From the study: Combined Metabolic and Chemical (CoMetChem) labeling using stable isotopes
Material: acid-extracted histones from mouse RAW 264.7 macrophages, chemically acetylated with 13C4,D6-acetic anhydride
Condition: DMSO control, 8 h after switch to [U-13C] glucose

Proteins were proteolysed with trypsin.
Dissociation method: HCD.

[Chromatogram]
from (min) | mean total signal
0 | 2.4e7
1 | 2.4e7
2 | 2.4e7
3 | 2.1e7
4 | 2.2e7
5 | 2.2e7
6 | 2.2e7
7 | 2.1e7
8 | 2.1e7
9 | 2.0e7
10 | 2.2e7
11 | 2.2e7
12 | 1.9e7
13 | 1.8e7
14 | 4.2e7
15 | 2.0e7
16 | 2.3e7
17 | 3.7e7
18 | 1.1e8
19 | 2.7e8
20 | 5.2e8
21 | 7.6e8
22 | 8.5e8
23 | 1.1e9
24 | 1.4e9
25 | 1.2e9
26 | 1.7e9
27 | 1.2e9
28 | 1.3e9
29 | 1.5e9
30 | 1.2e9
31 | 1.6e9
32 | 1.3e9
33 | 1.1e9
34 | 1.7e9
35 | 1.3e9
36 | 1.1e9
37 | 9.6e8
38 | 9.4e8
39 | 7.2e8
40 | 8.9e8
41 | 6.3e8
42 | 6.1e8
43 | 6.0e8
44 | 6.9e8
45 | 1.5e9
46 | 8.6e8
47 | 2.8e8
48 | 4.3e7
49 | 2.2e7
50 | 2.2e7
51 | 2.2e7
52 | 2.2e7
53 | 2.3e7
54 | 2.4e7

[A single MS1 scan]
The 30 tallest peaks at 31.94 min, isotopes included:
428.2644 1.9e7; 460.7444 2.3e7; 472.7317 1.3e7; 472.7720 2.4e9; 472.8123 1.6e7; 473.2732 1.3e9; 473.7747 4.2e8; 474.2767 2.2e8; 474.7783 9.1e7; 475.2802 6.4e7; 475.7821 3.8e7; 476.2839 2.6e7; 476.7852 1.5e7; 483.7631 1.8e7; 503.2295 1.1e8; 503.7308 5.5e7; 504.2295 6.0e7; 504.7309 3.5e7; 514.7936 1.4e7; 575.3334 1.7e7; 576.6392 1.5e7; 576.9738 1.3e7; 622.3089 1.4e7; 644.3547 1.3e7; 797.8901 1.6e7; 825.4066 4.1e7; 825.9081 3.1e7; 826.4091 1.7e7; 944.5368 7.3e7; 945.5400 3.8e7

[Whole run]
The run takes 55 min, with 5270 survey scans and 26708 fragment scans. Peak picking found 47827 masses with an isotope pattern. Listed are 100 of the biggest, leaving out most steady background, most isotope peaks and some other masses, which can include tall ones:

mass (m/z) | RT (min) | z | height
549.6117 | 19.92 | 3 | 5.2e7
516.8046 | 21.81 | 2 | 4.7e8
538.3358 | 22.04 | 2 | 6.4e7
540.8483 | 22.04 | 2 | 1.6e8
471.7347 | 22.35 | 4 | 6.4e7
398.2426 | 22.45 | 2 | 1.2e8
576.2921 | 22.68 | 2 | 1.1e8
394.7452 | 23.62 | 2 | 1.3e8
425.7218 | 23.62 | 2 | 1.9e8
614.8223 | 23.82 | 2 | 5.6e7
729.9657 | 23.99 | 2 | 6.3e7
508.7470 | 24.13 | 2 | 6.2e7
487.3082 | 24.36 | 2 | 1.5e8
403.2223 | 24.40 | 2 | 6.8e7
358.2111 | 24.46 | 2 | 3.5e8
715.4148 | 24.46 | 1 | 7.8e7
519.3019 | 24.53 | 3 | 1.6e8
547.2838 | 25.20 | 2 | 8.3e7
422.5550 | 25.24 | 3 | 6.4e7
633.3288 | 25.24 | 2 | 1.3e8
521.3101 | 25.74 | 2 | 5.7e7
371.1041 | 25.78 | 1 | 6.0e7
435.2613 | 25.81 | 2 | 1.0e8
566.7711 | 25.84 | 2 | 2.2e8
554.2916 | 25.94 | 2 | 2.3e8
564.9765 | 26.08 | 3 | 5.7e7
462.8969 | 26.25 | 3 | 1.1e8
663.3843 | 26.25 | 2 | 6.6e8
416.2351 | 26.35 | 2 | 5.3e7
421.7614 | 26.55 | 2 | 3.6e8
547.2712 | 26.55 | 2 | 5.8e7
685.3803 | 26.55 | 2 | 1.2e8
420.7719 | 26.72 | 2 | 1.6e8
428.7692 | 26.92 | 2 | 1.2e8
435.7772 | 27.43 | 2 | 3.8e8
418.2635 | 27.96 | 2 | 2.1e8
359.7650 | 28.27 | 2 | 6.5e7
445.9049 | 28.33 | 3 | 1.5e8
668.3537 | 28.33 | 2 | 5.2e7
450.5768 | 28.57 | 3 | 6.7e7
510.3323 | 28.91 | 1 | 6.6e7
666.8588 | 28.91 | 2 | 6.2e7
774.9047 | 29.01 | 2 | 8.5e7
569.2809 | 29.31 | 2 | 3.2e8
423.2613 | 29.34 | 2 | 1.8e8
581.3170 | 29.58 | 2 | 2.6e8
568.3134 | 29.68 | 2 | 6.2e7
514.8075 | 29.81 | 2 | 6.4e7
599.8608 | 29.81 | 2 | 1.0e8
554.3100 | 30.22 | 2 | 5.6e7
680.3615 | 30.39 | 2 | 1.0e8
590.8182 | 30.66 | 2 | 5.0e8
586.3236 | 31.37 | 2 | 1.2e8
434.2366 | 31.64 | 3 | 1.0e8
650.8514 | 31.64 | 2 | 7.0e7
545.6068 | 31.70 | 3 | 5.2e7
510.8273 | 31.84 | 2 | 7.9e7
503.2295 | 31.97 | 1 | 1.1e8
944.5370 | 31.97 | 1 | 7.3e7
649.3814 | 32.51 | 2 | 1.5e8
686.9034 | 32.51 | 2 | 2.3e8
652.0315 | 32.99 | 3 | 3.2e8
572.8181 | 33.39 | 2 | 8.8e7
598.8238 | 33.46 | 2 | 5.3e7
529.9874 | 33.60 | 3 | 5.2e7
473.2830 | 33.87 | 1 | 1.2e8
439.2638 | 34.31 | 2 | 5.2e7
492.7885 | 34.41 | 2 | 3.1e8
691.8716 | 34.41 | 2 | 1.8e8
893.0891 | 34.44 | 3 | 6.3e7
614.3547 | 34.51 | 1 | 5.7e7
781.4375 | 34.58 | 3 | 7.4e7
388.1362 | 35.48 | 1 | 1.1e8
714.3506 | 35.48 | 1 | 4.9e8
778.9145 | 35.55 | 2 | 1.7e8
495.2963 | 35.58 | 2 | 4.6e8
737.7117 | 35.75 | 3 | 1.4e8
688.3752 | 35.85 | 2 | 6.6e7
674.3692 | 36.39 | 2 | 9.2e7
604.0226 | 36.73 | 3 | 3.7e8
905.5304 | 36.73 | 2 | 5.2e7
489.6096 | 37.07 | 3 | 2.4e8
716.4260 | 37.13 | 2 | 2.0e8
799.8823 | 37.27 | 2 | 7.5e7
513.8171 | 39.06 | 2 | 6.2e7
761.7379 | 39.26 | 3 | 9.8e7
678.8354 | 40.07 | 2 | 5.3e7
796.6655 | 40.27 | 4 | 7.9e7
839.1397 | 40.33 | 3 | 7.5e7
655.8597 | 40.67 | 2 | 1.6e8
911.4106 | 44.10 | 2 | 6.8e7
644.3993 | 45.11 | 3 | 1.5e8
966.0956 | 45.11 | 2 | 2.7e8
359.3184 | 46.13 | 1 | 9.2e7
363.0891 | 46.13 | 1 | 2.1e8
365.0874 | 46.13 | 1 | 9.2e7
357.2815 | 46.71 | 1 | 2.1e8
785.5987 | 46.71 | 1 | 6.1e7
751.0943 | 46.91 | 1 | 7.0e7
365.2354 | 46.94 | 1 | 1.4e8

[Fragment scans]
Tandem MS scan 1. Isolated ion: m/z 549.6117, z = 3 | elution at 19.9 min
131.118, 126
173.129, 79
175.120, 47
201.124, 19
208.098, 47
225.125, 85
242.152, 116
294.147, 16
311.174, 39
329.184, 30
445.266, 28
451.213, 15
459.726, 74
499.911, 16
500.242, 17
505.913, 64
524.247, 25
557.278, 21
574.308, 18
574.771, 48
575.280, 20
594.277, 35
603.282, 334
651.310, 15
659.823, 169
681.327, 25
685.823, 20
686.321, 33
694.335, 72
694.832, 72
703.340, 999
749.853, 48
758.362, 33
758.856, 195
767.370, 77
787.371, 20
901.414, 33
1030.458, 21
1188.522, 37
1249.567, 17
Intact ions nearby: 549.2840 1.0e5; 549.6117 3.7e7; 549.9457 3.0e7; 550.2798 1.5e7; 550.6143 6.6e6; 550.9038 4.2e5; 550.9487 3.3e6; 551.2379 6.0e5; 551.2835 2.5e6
Match: LQSIGTENTEENRR
Estimated confidence: 0.98
Protein: Fructose-bisphosphate aldolase A (Aldoa, P05064)
Fragment annotation:
175.120	y1
445.266	y3
574.308	y4
459.726	y7(2+)
524.247	y8(2+)
574.771	y9(2+)
603.282	y10(2+)
659.823	y11(2+)
767.370	y13(2+)
242.152	b2
329.184	b3
557.278	y4-17
686.321	y5-17
787.371	y6-17
901.414	y7-17
451.213	y7-17(2+)
1030.458	y8-17
1188.522	y10-17
594.277	y10-18(2+)
651.310	y11-17(2+)
694.335	y12-18(2+)
694.832	y12-17(2+)
758.362	y13-18(2+)
758.856	y13-17(2+)
225.125	b2-17
311.174	b3-18
173.129	internal SI-28
201.124	internal SI

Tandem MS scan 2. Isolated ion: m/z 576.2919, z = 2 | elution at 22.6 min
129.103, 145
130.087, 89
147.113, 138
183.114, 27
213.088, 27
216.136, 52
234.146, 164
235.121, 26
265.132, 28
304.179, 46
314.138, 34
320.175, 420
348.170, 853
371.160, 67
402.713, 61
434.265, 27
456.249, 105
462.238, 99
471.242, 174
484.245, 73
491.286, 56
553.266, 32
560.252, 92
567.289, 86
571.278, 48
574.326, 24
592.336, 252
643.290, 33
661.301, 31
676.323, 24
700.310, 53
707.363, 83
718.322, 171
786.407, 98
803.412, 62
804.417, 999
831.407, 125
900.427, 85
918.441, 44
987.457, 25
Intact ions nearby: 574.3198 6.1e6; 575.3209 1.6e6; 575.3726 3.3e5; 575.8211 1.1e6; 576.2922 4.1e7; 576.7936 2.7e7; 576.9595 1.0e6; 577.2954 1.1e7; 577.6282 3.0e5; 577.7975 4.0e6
Match: (pyro)-QVHPDTGISSK
Estimated confidence: 0.99
Protein: Histone H2B type 1-F/J/L (H2bc7, P10853) (or a close relative)
Fragment annotation:
147.113	y1
234.146	y2
434.265	y4
491.286	y5
592.336	y6
707.363	y7
804.417	y8
402.713	y8(2+)
471.242	y9(2+)
348.170	b3
560.252	b5
661.301	b6
718.322	b7
831.407	b8
918.441	b9
129.103	y1-18
130.087	y1-17
216.136	y2-18
574.326	y6-18
786.407	y8-18
462.238	y9-18(2+)
643.290	b6-18
700.310	b7-18
900.427	b9-18
987.457	b10-18
183.114	a2
320.175	a3
803.412	a8
567.289	parent-18(2+)
213.088	internal PD
235.121	internal HP
314.138	internal PDT
371.160	internal PDTG
484.245	internal PDTGI
571.278	internal PDTGIS

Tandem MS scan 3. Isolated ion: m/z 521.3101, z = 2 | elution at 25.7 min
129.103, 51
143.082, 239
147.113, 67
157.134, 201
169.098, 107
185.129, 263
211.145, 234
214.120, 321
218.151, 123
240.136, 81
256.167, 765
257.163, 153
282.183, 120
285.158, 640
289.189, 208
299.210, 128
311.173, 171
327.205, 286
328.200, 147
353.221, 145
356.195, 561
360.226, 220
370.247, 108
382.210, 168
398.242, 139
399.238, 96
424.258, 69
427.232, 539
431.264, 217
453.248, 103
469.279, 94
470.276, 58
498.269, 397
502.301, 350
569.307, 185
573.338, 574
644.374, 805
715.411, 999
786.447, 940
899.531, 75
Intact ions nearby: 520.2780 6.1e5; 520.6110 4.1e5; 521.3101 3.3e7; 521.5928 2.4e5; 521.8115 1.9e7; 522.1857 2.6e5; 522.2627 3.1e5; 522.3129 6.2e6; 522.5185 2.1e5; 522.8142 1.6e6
Match: AAIAAAAAAAAAK
Estimated confidence: 0.99
Protein: Large ribosomal subunit protein eL14 (Rpl14, Q9CR57)
Fragment annotation:
147.113	y1
218.151	y2
289.189	y3
360.226	y4
431.264	y5
502.301	y6
573.338	y7
644.374	y8
715.411	y9
786.447	y10
899.531	y11
143.082	b2
256.167	b3
327.205	b4
398.242	b5
469.279	b6
129.103	y1-18
299.210	a4
370.247	a5
157.134	internal AI-28
185.129	internal AI
214.120	internal AAA
285.158	internal AAAA

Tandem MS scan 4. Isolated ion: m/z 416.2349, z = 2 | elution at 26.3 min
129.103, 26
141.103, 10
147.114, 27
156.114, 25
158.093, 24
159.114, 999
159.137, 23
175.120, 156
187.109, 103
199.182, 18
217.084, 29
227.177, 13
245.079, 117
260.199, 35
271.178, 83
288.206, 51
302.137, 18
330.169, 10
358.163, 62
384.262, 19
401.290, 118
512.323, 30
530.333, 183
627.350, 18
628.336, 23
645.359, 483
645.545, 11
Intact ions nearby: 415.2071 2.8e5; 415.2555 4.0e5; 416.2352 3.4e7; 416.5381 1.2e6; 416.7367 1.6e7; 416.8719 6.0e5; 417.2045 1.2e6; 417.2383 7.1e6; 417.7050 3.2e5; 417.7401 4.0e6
Match: SVDEIIR
Estimated confidence: 0.99
Protein: Peroxiredoxin-1 (Prdx1, P35700)
Fragment annotation:
175.120	y1
288.206	y2
401.290	y3
530.333	y4
645.359	y5
187.109	b2
302.137	b3
158.093	y1-17
271.178	y2-17
384.262	y3-17
512.323	y4-18
627.350	y5-18
628.336	y5-17
159.114	a2
199.182	internal II-28
217.084	internal DE-28
227.177	internal II
245.079	internal DE
358.163	internal DEI

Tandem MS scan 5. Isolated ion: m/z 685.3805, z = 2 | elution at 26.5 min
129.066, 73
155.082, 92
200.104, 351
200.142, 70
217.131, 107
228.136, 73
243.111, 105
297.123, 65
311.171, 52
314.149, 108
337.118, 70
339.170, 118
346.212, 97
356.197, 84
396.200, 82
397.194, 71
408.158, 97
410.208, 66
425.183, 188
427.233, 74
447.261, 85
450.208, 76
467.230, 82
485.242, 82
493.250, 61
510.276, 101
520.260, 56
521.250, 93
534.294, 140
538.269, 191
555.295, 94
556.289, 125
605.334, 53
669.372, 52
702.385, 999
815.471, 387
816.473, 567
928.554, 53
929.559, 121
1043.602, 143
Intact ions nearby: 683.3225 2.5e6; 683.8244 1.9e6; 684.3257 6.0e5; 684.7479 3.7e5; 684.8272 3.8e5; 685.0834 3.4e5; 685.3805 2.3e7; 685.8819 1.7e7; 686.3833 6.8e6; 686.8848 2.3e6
Match: GAAQNIIPASTGAAK
Estimated confidence: 0.98
Protein: Glyceraldehyde-3-phosphate dehydrogenase (Gapdh, P16858)
Fragment annotation:
346.212	y4
447.261	y5
534.294	y6
605.334	y7
702.385	y8
815.471	y9
928.554	y10
129.066	b2
200.104	b3
555.295	b6
200.142	y2-18
425.183	b5-17
538.269	b6-17
228.136	internal NI
243.111	internal QN
314.149	internal AQN
356.197	internal QNI
427.233	internal AQNI
485.242	internal PASTGA

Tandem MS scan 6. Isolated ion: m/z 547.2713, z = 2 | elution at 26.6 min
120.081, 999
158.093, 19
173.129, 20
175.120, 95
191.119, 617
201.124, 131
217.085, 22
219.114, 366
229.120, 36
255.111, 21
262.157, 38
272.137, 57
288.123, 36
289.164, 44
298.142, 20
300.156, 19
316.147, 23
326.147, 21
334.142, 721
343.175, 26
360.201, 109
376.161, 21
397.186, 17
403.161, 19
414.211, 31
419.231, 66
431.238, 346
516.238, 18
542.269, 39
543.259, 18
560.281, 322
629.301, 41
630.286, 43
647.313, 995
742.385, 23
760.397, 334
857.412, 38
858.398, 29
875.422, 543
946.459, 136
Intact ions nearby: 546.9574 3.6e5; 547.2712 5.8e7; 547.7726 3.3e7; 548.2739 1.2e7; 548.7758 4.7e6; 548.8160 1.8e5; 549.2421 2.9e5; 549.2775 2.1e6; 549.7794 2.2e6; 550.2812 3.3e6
Match: FADLSEAANR
Estimated confidence: 0.99
Protein: Vimentin (Vim, P20152)
Fragment annotation:
175.120	y1
289.164	y2
360.201	y3
431.238	y4
560.281	y5
647.313	y6
760.397	y7
875.422	y8
946.459	y9
219.114	b2
334.142	b3
158.093	y1-17
272.137	y2-17
343.175	y3-17
414.211	y4-17
542.269	y5-18
543.259	y5-17
629.301	y6-18
630.286	y6-17
742.385	y7-18
857.412	y8-18
858.398	y8-17
191.119	a2
173.129	internal LS-28
201.124	internal LS
217.085	internal SE
229.120	internal DL
300.156	internal ADL
120.081	F immonium

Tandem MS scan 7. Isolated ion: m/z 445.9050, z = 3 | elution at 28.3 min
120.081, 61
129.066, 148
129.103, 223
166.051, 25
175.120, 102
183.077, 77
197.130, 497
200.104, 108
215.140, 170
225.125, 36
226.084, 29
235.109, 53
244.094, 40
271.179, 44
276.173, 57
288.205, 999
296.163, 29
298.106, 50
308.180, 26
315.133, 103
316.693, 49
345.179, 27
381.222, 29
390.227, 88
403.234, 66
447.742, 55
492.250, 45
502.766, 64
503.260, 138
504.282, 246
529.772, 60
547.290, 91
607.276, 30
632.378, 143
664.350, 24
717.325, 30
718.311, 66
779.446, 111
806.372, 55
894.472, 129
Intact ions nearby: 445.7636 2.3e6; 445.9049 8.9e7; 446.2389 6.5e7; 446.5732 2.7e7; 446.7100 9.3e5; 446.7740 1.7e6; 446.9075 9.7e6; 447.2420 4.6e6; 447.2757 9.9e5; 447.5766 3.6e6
Match: EIAQDFKTDLR
Estimated confidence: 0.99
Protein: Histone H3.3 (H3-3a, P84244) (or a close relative)
Fragment annotation:
175.120	y1
288.205	y2
403.234	y3
504.282	y4
632.378	y5
316.693	y5(2+)
779.446	y6
390.227	y6(2+)
894.472	y7
447.742	y7(2+)
547.290	y9(2+)
271.179	y2-17
308.180	y5-17(2+)
381.222	y6-18(2+)
502.766	y8-18(2+)
503.260	y8-17(2+)
225.125	b2-18
296.163	b3-18
215.140	a2
200.104	internal AQ
244.094	internal QD
276.173	internal FK
315.133	internal AQD
345.179	internal KTD
492.250	internal DFKT
120.081	F immonium

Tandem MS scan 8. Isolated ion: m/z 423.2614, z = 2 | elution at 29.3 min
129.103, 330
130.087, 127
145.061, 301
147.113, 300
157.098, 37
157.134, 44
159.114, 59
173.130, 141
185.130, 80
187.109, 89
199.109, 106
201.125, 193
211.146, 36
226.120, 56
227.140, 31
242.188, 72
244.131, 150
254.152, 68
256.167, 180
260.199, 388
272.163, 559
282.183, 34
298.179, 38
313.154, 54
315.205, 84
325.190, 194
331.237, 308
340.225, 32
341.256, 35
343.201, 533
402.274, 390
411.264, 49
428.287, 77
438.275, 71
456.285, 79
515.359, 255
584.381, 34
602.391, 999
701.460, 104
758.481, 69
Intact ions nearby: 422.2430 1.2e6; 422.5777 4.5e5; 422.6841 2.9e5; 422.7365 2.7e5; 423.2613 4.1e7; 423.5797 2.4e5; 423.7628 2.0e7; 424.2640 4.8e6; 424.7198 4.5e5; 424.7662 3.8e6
Match: SGVSLAALK
Estimated confidence: 0.99
Protein: Histone H1.3 (H1-3, P43277) (or a close relative)
Fragment annotation:
147.113	y1
260.199	y2
331.237	y3
402.274	y4
515.359	y5
602.391	y6
701.460	y7
758.481	y8
145.061	b2
244.131	b3
129.103	y1-18
130.087	y1-17
242.188	y2-18
584.381	y6-18
226.120	b3-18
313.154	b4-18
157.098	internal GV
157.134	internal LA-28
159.114	internal VS-28
173.130	internal SL-28
185.130	internal LA
187.109	internal VS
201.125	internal SL
254.152	internal SLA-18
256.167	internal LAA
272.163	internal SLA
343.201	internal SLAA

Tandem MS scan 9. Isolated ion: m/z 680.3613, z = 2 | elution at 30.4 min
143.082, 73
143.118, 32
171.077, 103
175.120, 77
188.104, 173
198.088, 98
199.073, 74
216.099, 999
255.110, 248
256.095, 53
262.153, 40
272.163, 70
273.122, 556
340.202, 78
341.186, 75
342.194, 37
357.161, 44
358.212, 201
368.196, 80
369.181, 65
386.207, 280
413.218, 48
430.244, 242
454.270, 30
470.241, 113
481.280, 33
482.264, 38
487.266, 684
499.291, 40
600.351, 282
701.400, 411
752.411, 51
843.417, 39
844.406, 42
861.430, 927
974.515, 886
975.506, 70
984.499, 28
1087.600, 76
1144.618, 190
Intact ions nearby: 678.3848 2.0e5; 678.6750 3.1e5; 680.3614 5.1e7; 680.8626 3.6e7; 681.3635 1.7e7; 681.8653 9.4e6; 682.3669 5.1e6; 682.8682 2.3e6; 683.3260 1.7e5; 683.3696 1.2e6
Match: NTGIIC(cam)TIGPASR
Estimated confidence: 0.99
Protein: Pyruvate kinase PKM (Pkm, P52480)
Fragment annotation:
175.120	y1
262.153	y2
430.244	y4
487.266	y5
600.351	y6
701.400	y7
861.430	y8
974.515	y9
1087.600	y10
1144.618	y11
216.099	b2
273.122	b3
386.207	b4
499.291	b5
413.218	y4-17
470.241	y5-17
342.194	y7-18(2+)
843.417	y8-18
844.406	y8-17
198.088	b2-18
199.073	b2-17
255.110	b3-18
256.095	b3-17
368.196	b4-18
369.181	b4-17
481.280	b5-18
482.264	b5-17
188.104	a2
358.212	a4
272.163	internal TGI

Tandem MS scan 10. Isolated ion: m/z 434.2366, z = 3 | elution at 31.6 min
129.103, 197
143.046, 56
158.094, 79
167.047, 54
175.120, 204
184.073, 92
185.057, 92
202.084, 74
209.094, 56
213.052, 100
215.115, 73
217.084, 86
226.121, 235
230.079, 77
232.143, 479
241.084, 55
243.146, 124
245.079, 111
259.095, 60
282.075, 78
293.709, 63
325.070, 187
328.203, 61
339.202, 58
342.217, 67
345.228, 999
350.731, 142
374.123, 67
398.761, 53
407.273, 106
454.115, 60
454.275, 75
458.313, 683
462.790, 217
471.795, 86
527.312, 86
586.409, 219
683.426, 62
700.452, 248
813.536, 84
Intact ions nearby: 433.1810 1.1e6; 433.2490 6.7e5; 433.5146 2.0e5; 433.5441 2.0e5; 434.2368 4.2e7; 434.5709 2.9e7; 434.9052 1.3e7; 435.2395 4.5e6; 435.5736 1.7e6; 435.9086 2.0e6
Match: NDEELNKLLGR
Estimated confidence: 0.99
Protein: Histone H2A type 1-B (H2ac4, C0HKE1) (or a close relative)
Fragment annotation:
175.120	y1
232.143	y2
345.228	y3
458.313	y4
586.409	y5
293.709	y5(2+)
700.452	y6
350.731	y6(2+)
813.536	y7
407.273	y7(2+)
471.795	y8(2+)
230.079	b2
158.094	y1-17
215.115	y2-17
328.203	y3-17
683.426	y6-17
342.217	y6-17(2+)
398.761	y7-17(2+)
462.790	y8-18(2+)
527.312	y9-18(2+)
213.052	b2-17
202.084	a2
217.084	internal DE-28
241.084	internal EE-18
243.146	internal NK
245.079	internal DE
259.095	internal EE
374.123	internal DEE

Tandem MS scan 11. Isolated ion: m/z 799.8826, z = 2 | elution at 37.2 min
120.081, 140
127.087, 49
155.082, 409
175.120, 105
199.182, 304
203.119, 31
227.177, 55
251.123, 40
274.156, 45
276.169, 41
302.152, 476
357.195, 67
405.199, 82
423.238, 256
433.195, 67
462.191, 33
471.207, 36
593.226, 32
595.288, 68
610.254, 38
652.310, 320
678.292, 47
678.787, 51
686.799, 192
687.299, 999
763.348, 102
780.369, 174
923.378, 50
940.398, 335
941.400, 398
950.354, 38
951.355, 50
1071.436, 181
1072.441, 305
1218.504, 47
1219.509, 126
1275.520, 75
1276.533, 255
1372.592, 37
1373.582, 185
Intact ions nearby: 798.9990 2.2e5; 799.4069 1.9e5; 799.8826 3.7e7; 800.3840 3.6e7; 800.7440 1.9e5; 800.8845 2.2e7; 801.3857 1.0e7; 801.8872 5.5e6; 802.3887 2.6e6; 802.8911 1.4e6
Match: IIPGFMC(cam)QGGDFTR
Estimated confidence: 0.99
Protein: Peptidyl-prolyl cis-trans isomerase A (Ppia, P17742)
Fragment annotation:
175.120	y1
276.169	y2
423.238	y3
595.288	y5
652.310	y6
780.369	y7
940.398	y8
1071.436	y9
1218.504	y10
1275.520	y11
1372.592	y12
686.799	y12(2+)
227.177	b2
763.348	y7-17
923.378	y8-17
462.191	y8-17(2+)
199.182	a2
127.087	internal PG-28
155.082	internal PG
302.152	internal PGF
433.195	internal PGFM
593.226	internal PGFMC(cam)
120.081	F immonium
941.400	y8 13C

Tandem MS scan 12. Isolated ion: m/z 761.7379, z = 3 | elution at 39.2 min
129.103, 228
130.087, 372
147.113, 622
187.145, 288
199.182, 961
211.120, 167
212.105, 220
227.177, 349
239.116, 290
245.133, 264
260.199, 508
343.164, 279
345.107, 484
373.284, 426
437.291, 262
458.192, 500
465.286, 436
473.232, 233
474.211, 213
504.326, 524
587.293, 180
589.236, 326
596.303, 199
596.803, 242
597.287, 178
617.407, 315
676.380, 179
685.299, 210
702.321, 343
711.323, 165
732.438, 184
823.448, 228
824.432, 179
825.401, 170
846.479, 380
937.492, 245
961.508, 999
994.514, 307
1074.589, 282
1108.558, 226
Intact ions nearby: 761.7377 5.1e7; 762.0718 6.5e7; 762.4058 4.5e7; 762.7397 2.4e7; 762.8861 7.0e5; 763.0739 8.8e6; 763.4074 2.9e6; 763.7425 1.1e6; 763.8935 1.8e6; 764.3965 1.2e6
Match: IITHPNFNGNTLDNDIMLIK
Estimated confidence: 0.99
Protein: Trypsin (P00761, Sus scrofa), a common contaminant
Fragment annotation:
147.113	y1
260.199	y2
373.284	y3
187.145	y3(2+)
504.326	y4
617.407	y5
732.438	y6
846.479	y7
961.508	y8
1074.589	y9
227.177	b2
465.286	b4
676.380	b6
823.448	b7
937.492	b8
994.514	b9
1108.558	b10
129.103	y1-18
130.087	y1-17
596.303	b11-18(2+)
199.182	a2
437.291	a4
211.120	internal TH-28
212.105	internal PN
239.116	internal TH
245.133	internal IM
343.164	internal LDN
345.107	internal DND
458.192	internal LDND
596.803	b11-18(2+) 13C

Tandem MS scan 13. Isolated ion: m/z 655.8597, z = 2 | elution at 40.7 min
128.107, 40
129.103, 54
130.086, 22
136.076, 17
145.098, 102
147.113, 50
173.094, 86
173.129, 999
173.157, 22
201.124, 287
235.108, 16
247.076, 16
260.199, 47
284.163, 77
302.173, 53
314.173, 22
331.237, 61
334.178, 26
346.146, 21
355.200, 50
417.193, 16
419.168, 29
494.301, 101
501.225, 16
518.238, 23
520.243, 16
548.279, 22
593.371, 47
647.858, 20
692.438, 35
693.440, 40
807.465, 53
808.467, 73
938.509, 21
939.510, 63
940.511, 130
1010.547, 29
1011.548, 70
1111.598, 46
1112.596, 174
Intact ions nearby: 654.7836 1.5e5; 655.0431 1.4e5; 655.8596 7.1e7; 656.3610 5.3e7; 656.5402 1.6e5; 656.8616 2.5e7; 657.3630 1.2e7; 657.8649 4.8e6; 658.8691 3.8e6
Match: TVTAMDVVYALK
Estimated confidence: 0.99
Protein: Histone H4 (H4c1, P62806)
Fragment annotation:
147.113	y1
260.199	y2
331.237	y3
494.301	y4
593.371	y5
692.438	y6
807.465	y7
938.509	y8
201.124	b2
302.173	b3
129.103	y1-18
130.086	y1-17
284.163	b3-18
355.200	b4-18
173.129	a2
145.098	internal TA-28
173.094	internal TA
235.108	internal YA
247.076	internal MD
314.173	internal DVV
334.178	internal VYA
346.146	internal MDV
136.076	Y immonium

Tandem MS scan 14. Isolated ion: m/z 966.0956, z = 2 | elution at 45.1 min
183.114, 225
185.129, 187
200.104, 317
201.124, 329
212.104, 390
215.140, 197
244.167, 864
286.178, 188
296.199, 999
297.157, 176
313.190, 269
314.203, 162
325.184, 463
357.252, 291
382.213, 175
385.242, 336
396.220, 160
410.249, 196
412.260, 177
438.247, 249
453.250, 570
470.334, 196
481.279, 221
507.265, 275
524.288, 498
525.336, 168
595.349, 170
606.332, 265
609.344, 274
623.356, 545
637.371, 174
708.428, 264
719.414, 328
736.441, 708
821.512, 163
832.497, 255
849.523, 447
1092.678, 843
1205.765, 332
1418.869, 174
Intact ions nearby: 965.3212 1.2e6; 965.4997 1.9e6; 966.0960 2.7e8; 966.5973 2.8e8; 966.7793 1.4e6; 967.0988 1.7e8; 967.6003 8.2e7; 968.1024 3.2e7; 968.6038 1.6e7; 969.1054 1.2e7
Match: VTIAQGGVLPNIQAVLLPK
Estimated confidence: 0.99
Protein: Histone H2A type 2-A (Hist2h2aa1, Q6GSS7) (or a close relative)
Fragment annotation:
244.167	y2
357.252	y3
470.334	y4
1092.678	y10
1205.765	y11
1418.869	y14
201.124	b2
314.203	b3
385.242	b4
183.114	b2-18
296.199	b3-18
609.344	b7-18
286.178	internal TIA
313.190	internal IAQ

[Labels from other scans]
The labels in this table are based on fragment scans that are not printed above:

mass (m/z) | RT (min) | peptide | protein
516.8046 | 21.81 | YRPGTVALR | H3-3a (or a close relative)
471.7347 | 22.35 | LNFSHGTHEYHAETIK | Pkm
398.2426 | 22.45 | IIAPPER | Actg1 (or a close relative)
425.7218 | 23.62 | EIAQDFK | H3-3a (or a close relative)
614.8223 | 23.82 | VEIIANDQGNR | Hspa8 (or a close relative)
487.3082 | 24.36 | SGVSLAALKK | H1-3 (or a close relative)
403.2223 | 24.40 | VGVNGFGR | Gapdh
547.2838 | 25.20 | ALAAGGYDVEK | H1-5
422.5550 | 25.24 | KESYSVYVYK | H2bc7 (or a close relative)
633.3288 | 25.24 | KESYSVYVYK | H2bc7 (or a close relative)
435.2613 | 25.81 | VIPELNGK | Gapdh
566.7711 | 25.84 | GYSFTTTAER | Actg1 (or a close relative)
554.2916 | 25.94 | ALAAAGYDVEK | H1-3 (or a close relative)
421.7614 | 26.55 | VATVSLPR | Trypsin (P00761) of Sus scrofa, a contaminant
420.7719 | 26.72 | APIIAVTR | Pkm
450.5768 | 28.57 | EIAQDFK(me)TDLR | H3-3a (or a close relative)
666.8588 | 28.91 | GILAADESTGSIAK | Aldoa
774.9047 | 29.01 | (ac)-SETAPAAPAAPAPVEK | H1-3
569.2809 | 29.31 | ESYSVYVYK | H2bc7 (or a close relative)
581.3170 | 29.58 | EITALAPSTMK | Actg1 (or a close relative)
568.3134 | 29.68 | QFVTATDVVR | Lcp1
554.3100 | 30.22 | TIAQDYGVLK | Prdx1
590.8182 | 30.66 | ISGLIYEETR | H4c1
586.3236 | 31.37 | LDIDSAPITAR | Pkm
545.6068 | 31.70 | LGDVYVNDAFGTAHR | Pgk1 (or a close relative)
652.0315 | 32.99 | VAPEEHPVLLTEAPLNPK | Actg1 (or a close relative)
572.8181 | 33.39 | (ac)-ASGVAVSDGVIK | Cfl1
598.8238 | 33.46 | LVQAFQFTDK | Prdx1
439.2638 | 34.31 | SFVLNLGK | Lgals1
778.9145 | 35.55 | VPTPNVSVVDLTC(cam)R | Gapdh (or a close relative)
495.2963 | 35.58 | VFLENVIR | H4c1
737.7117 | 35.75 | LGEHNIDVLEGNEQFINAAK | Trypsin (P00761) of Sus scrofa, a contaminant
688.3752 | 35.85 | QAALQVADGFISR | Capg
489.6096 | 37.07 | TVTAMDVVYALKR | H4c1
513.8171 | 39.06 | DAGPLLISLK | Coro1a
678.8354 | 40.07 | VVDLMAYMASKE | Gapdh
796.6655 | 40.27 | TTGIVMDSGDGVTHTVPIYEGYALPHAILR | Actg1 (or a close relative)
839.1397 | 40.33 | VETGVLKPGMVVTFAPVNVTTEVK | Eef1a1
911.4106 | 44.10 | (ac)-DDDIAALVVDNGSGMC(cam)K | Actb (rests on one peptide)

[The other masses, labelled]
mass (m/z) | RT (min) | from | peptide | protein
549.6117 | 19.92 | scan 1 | LQSIGTENTEENRR | Aldoa
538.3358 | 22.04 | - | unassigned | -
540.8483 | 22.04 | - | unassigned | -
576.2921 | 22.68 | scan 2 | (pyro)-QVHPDTGISSK | H2bc7 (or a close relative)
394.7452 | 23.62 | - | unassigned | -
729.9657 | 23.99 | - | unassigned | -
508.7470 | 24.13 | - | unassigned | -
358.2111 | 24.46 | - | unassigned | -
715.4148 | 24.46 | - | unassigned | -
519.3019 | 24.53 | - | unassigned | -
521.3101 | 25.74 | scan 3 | AAIAAAAAAAAAK | Rpl14
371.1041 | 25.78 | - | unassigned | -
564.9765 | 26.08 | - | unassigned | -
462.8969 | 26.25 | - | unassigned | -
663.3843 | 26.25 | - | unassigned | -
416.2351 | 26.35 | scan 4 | SVDEIIR | Prdx1
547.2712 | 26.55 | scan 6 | FADLSEAANR | Vim
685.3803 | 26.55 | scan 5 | GAAQNIIPASTGAAK | Gapdh
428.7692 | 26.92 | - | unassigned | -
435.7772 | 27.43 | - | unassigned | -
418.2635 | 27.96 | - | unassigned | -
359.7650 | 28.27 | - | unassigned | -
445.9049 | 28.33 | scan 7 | EIAQDFKTDLR | H3-3a (or a close relative)
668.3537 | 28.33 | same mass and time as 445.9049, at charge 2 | EIAQDFKTDLR | H3-3a (or a close relative)
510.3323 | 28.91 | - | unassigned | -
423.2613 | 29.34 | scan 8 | SGVSLAALK | H1-3 (or a close relative)
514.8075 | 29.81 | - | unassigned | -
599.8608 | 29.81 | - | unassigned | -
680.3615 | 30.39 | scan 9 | NTGIIC(cam)TIGPASR | Pkm
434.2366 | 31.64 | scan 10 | NDEELNKLLGR | H2ac4 (or a close relative)
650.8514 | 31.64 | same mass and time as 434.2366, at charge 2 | NDEELNKLLGR | H2ac4 (or a close relative)
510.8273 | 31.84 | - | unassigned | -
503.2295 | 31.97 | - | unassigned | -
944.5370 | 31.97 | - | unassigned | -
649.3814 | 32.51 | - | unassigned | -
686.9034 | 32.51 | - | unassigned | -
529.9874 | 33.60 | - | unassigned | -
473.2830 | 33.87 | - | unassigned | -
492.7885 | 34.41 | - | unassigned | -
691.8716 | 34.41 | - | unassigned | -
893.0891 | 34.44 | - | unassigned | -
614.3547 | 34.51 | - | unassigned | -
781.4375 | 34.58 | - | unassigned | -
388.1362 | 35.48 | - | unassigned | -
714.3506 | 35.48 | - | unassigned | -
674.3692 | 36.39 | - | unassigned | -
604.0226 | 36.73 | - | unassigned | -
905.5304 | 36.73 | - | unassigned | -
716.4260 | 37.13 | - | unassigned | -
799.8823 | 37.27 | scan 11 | IIPGFMC(cam)QGGDFTR | Ppia
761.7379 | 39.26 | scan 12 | IITHPNFNGNTLDNDIMLIK | Trypsin (P00761) of Sus scrofa, a contaminant
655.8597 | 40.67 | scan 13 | TVTAMDVVYALK | H4c1
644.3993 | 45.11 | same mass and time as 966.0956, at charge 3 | VTIAQGGVLPNIQAVLLPK | Hist2h2aa1 (or a close relative)
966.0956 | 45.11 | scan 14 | VTIAQGGVLPNIQAVLLPK | Hist2h2aa1 (or a close relative)
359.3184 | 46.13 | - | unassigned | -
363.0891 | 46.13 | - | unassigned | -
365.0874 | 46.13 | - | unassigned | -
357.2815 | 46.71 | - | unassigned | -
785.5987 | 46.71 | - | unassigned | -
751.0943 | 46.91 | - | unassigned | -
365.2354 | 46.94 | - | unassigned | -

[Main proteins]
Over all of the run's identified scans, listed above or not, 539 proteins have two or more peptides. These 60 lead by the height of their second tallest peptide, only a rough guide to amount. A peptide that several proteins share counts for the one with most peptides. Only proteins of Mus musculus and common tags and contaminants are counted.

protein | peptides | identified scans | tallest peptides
Histone H2A type 2-A (Hist2h2aa1, Q6GSS7) (or a close relative) | 12 | 50 | 2.4e9 8.2e8 2.7e8
Histone H4 (H4c1, P62806) | 19 | 90 | 1.3e9 5.0e8 4.6e8
Histone H3.3 (H3-3a, P84244) (or a close relative) | 14 | 60 | 5.9e8 4.7e8 1.9e8
Actin, cytoplasmic 2 (Actg1, P63260) | 29 | 153 | 4.7e8 3.2e8 2.6e8
Histone H2B type 1-F/J/L (H2bc7, P10853) (or a close relative) | 18 | 84 | 2.4e9 3.2e8 1.7e8
Elongation factor 1-alpha 1 (Eef1a1, P10126) | 18 | 87 | 3.0e8 1.9e8 1.1e8
Histone H1.3 (H1-3, P43277) | 10 | 40 | 2.3e8 1.8e8 1.5e8
Trypsin (P00761, Sus scrofa), a common contaminant | 4 | 31 | 3.6e8 1.4e8 1.3e8
Glyceraldehyde-3-phosphate dehydrogenase (Gapdh, P16858) | 26 | 105 | 1.7e8 1.3e8 1.2e8
Pyruvate kinase PKM (Pkm, P52480) | 37 | 140 | 1.6e8 1.2e8 1.0e8
Fructose-bisphosphate aldolase A (Aldoa, P05064) | 25 | 96 | 7.5e7 6.2e7 5.2e7
Heat shock cognate 71 kDa protein (Hspa8, P63017) | 34 | 139 | 6.6e7 5.9e7 5.6e7
Peroxiredoxin-1 (Prdx1, P35700) | 18 | 81 | 7.7e7 5.6e7 5.3e7
Histone H1.5 (H1-5, P43276) | 10 | 27 | 8.3e7 5.5e7 3.7e7
Coronin-1A (Coro1a, O89053) | 21 | 70 | 6.2e7 5.2e7 3.4e7
Histone H1.4 (H1-4, P43274) | 3 | 9 | 7.7e7 4.8e7 9.7e6
Large ribosomal subunit protein eL6 (Rpl6, P47911) | 14 | 42 | 4.7e7 4.7e7 3.4e7
Cofilin-1 (Cfl1, P18760) | 12 | 46 | 8.8e7 4.6e7 2.8e7
Peptidyl-prolyl cis-trans isomerase A (Ppia, P17742) | 10 | 44 | 7.5e7 4.6e7 3.7e7
Galectin-1 (Lgals1, P16045) | 7 | 30 | 5.2e7 4.6e7 4.2e7
Vimentin (Vim, P20152) | 41 | 136 | 5.8e7 4.5e7 4.5e7
Moesin (Msn, P26041) | 36 | 106 | 4.5e7 4.5e7 3.5e7
Plastin-2 (Lcp1, Q61233) | 30 | 106 | 6.2e7 4.3e7 3.7e7
Phosphoglycerate kinase 1 (Pgk1, P09411) | 23 | 64 | 5.2e7 4.3e7 3.4e7
Macrophage-capping protein (Capg, P24452) | 12 | 50 | 6.6e7 4.1e7 3.8e7
L-lactate dehydrogenase A chain (Ldha, P06151) | 13 | 39 | 4.2e7 4.0e7 3.1e7
Histone H2A.Z (H2az1, P0C0S6) (or a close relative) | 3 | 14 | 4.8e7 4.0e7 6.2e6
Large ribosomal subunit protein eL13 (Rpl13, P47963) | 11 | 35 | 5.0e7 3.8e7 3.8e7
Large ribosomal subunit protein eL18 (Rpl18, P35980) | 6 | 18 | 4.5e7 3.6e7 3.0e7
ATP synthase F(1) complex subunit alpha, mitochondrial (Atp5f1a, Q03265) | 22 | 62 | 4.5e7 3.5e7 2.8e7
Annexin A5 (Anxa5, P48036) | 16 | 45 | 4.5e7 3.5e7 2.3e7
Large ribosomal subunit protein eL36 (Rpl36, P47964) | 4 | 14 | 3.5e7 3.5e7 1.9e7
Small ribosomal subunit protein eS4 (Rps4x, P62702) | 17 | 46 | 4.3e7 3.4e7 2.9e7
Nucleolin (Ncl, P09405) | 22 | 66 | 3.3e7 3.3e7 3.2e7
Small ribosomal subunit protein eS1 (Rps3a, P97351) | 18 | 47 | 3.9e7 3.2e7 3.1e7
Ubiquitin-ribosomal protein eS31 fusion protein (Rps27a, P62983) | 6 | 43 | 4.4e7 3.1e7 2.4e7
Calmodulin-1 (Calm1, P0DP26) | 6 | 24 | 3.1e7 3.1e7 2.7e7
Histone H1.1 (H1-1, P43275) | 7 | 24 | 3.4e7 3.0e7 1.9e7
Large ribosomal subunit protein eL24 (Rpl24, Q8BP67) | 6 | 15 | 3.9e7 3.0e7 2.4e7
Endoplasmic reticulum chaperone BiP (Hspa5, P20029) | 30 | 98 | 3.1e7 2.9e7 2.8e7
Alpha-enolase (Eno1, P17182) | 21 | 67 | 3.7e7 2.9e7 2.4e7
Profilin-1 (Pfn1, P62962) | 9 | 33 | 3.4e7 2.9e7 1.9e7
Small ribosomal subunit protein uS13 (Rps18, P62270) | 10 | 28 | 4.6e7 2.9e7 2.6e7
Large ribosomal subunit protein eL14 (Rpl14, Q9CR57) | 6 | 20 | 5.7e7 2.9e7 1.6e7
60 kDa heat shock protein, mitochondrial (Hspd1, P63038) | 25 | 73 | 2.9e7 2.8e7 2.3e7
ATP synthase F(1) complex catalytic subunit beta, mitochondrial (Atp5f1b, P56480) | 18 | 64 | 4.2e7 2.8e7 2.6e7
Isoform 2 of Tropomyosin alpha-3 chain (Tpm3, P21107-2) (or a close relative) | 25 | 59 | 3.0e7 2.8e7 1.8e7
Large ribosomal subunit protein eL8 (Rpl7a, P12970) | 20 | 59 | 3.9e7 2.8e7 2.4e7
Large ribosomal subunit protein uL3 (Rpl3, P27659) | 15 | 45 | 4.1e7 2.8e7 2.1e7
Small ribosomal subunit protein uS4 (Rps9, Q6ZWN5) | 11 | 25 | 2.9e7 2.8e7 2.1e7
Heat shock protein HSP 90-beta (Hsp90ab1, P11499) | 24 | 80 | 3.3e7 2.7e7 2.6e7
Small ribosomal subunit protein uS5 (Rps2, P25444) | 10 | 29 | 2.7e7 2.7e7 1.4e7
Large ribosomal subunit protein uL1 (Rpl10a, P53026) | 9 | 27 | 2.7e7 2.7e7 1.9e7
Large ribosomal subunit protein P2 (Rplp2, P99027) | 8 | 25 | 2.8e7 2.7e7 8.1e6
Histone H2A type 1-B (H2ac4, C0HKE1) (or a close relative) | 2 | 15 | 1.0e8 2.6e7
Large ribosomal subunit protein uL11 (Rpl12, P35979) | 7 | 23 | 4.6e7 2.5e7 2.3e7
Small ribosomal subunit protein uS10 (Rps20, P60867) | 4 | 15 | 3.1e7 2.5e7 2.3e7
Elongation factor 2 (Eef2, P58252) | 28 | 71 | 2.4e7 2.4e7 1.8e7
Small ribosomal subunit protein eS8 (Rps8, P62242) | 11 | 37 | 3.7e7 2.4e7 2.0e7
Triosephosphate isomerase (Tpi1, P17751) | 11 | 35 | 3.8e7 2.4e7 2.4e7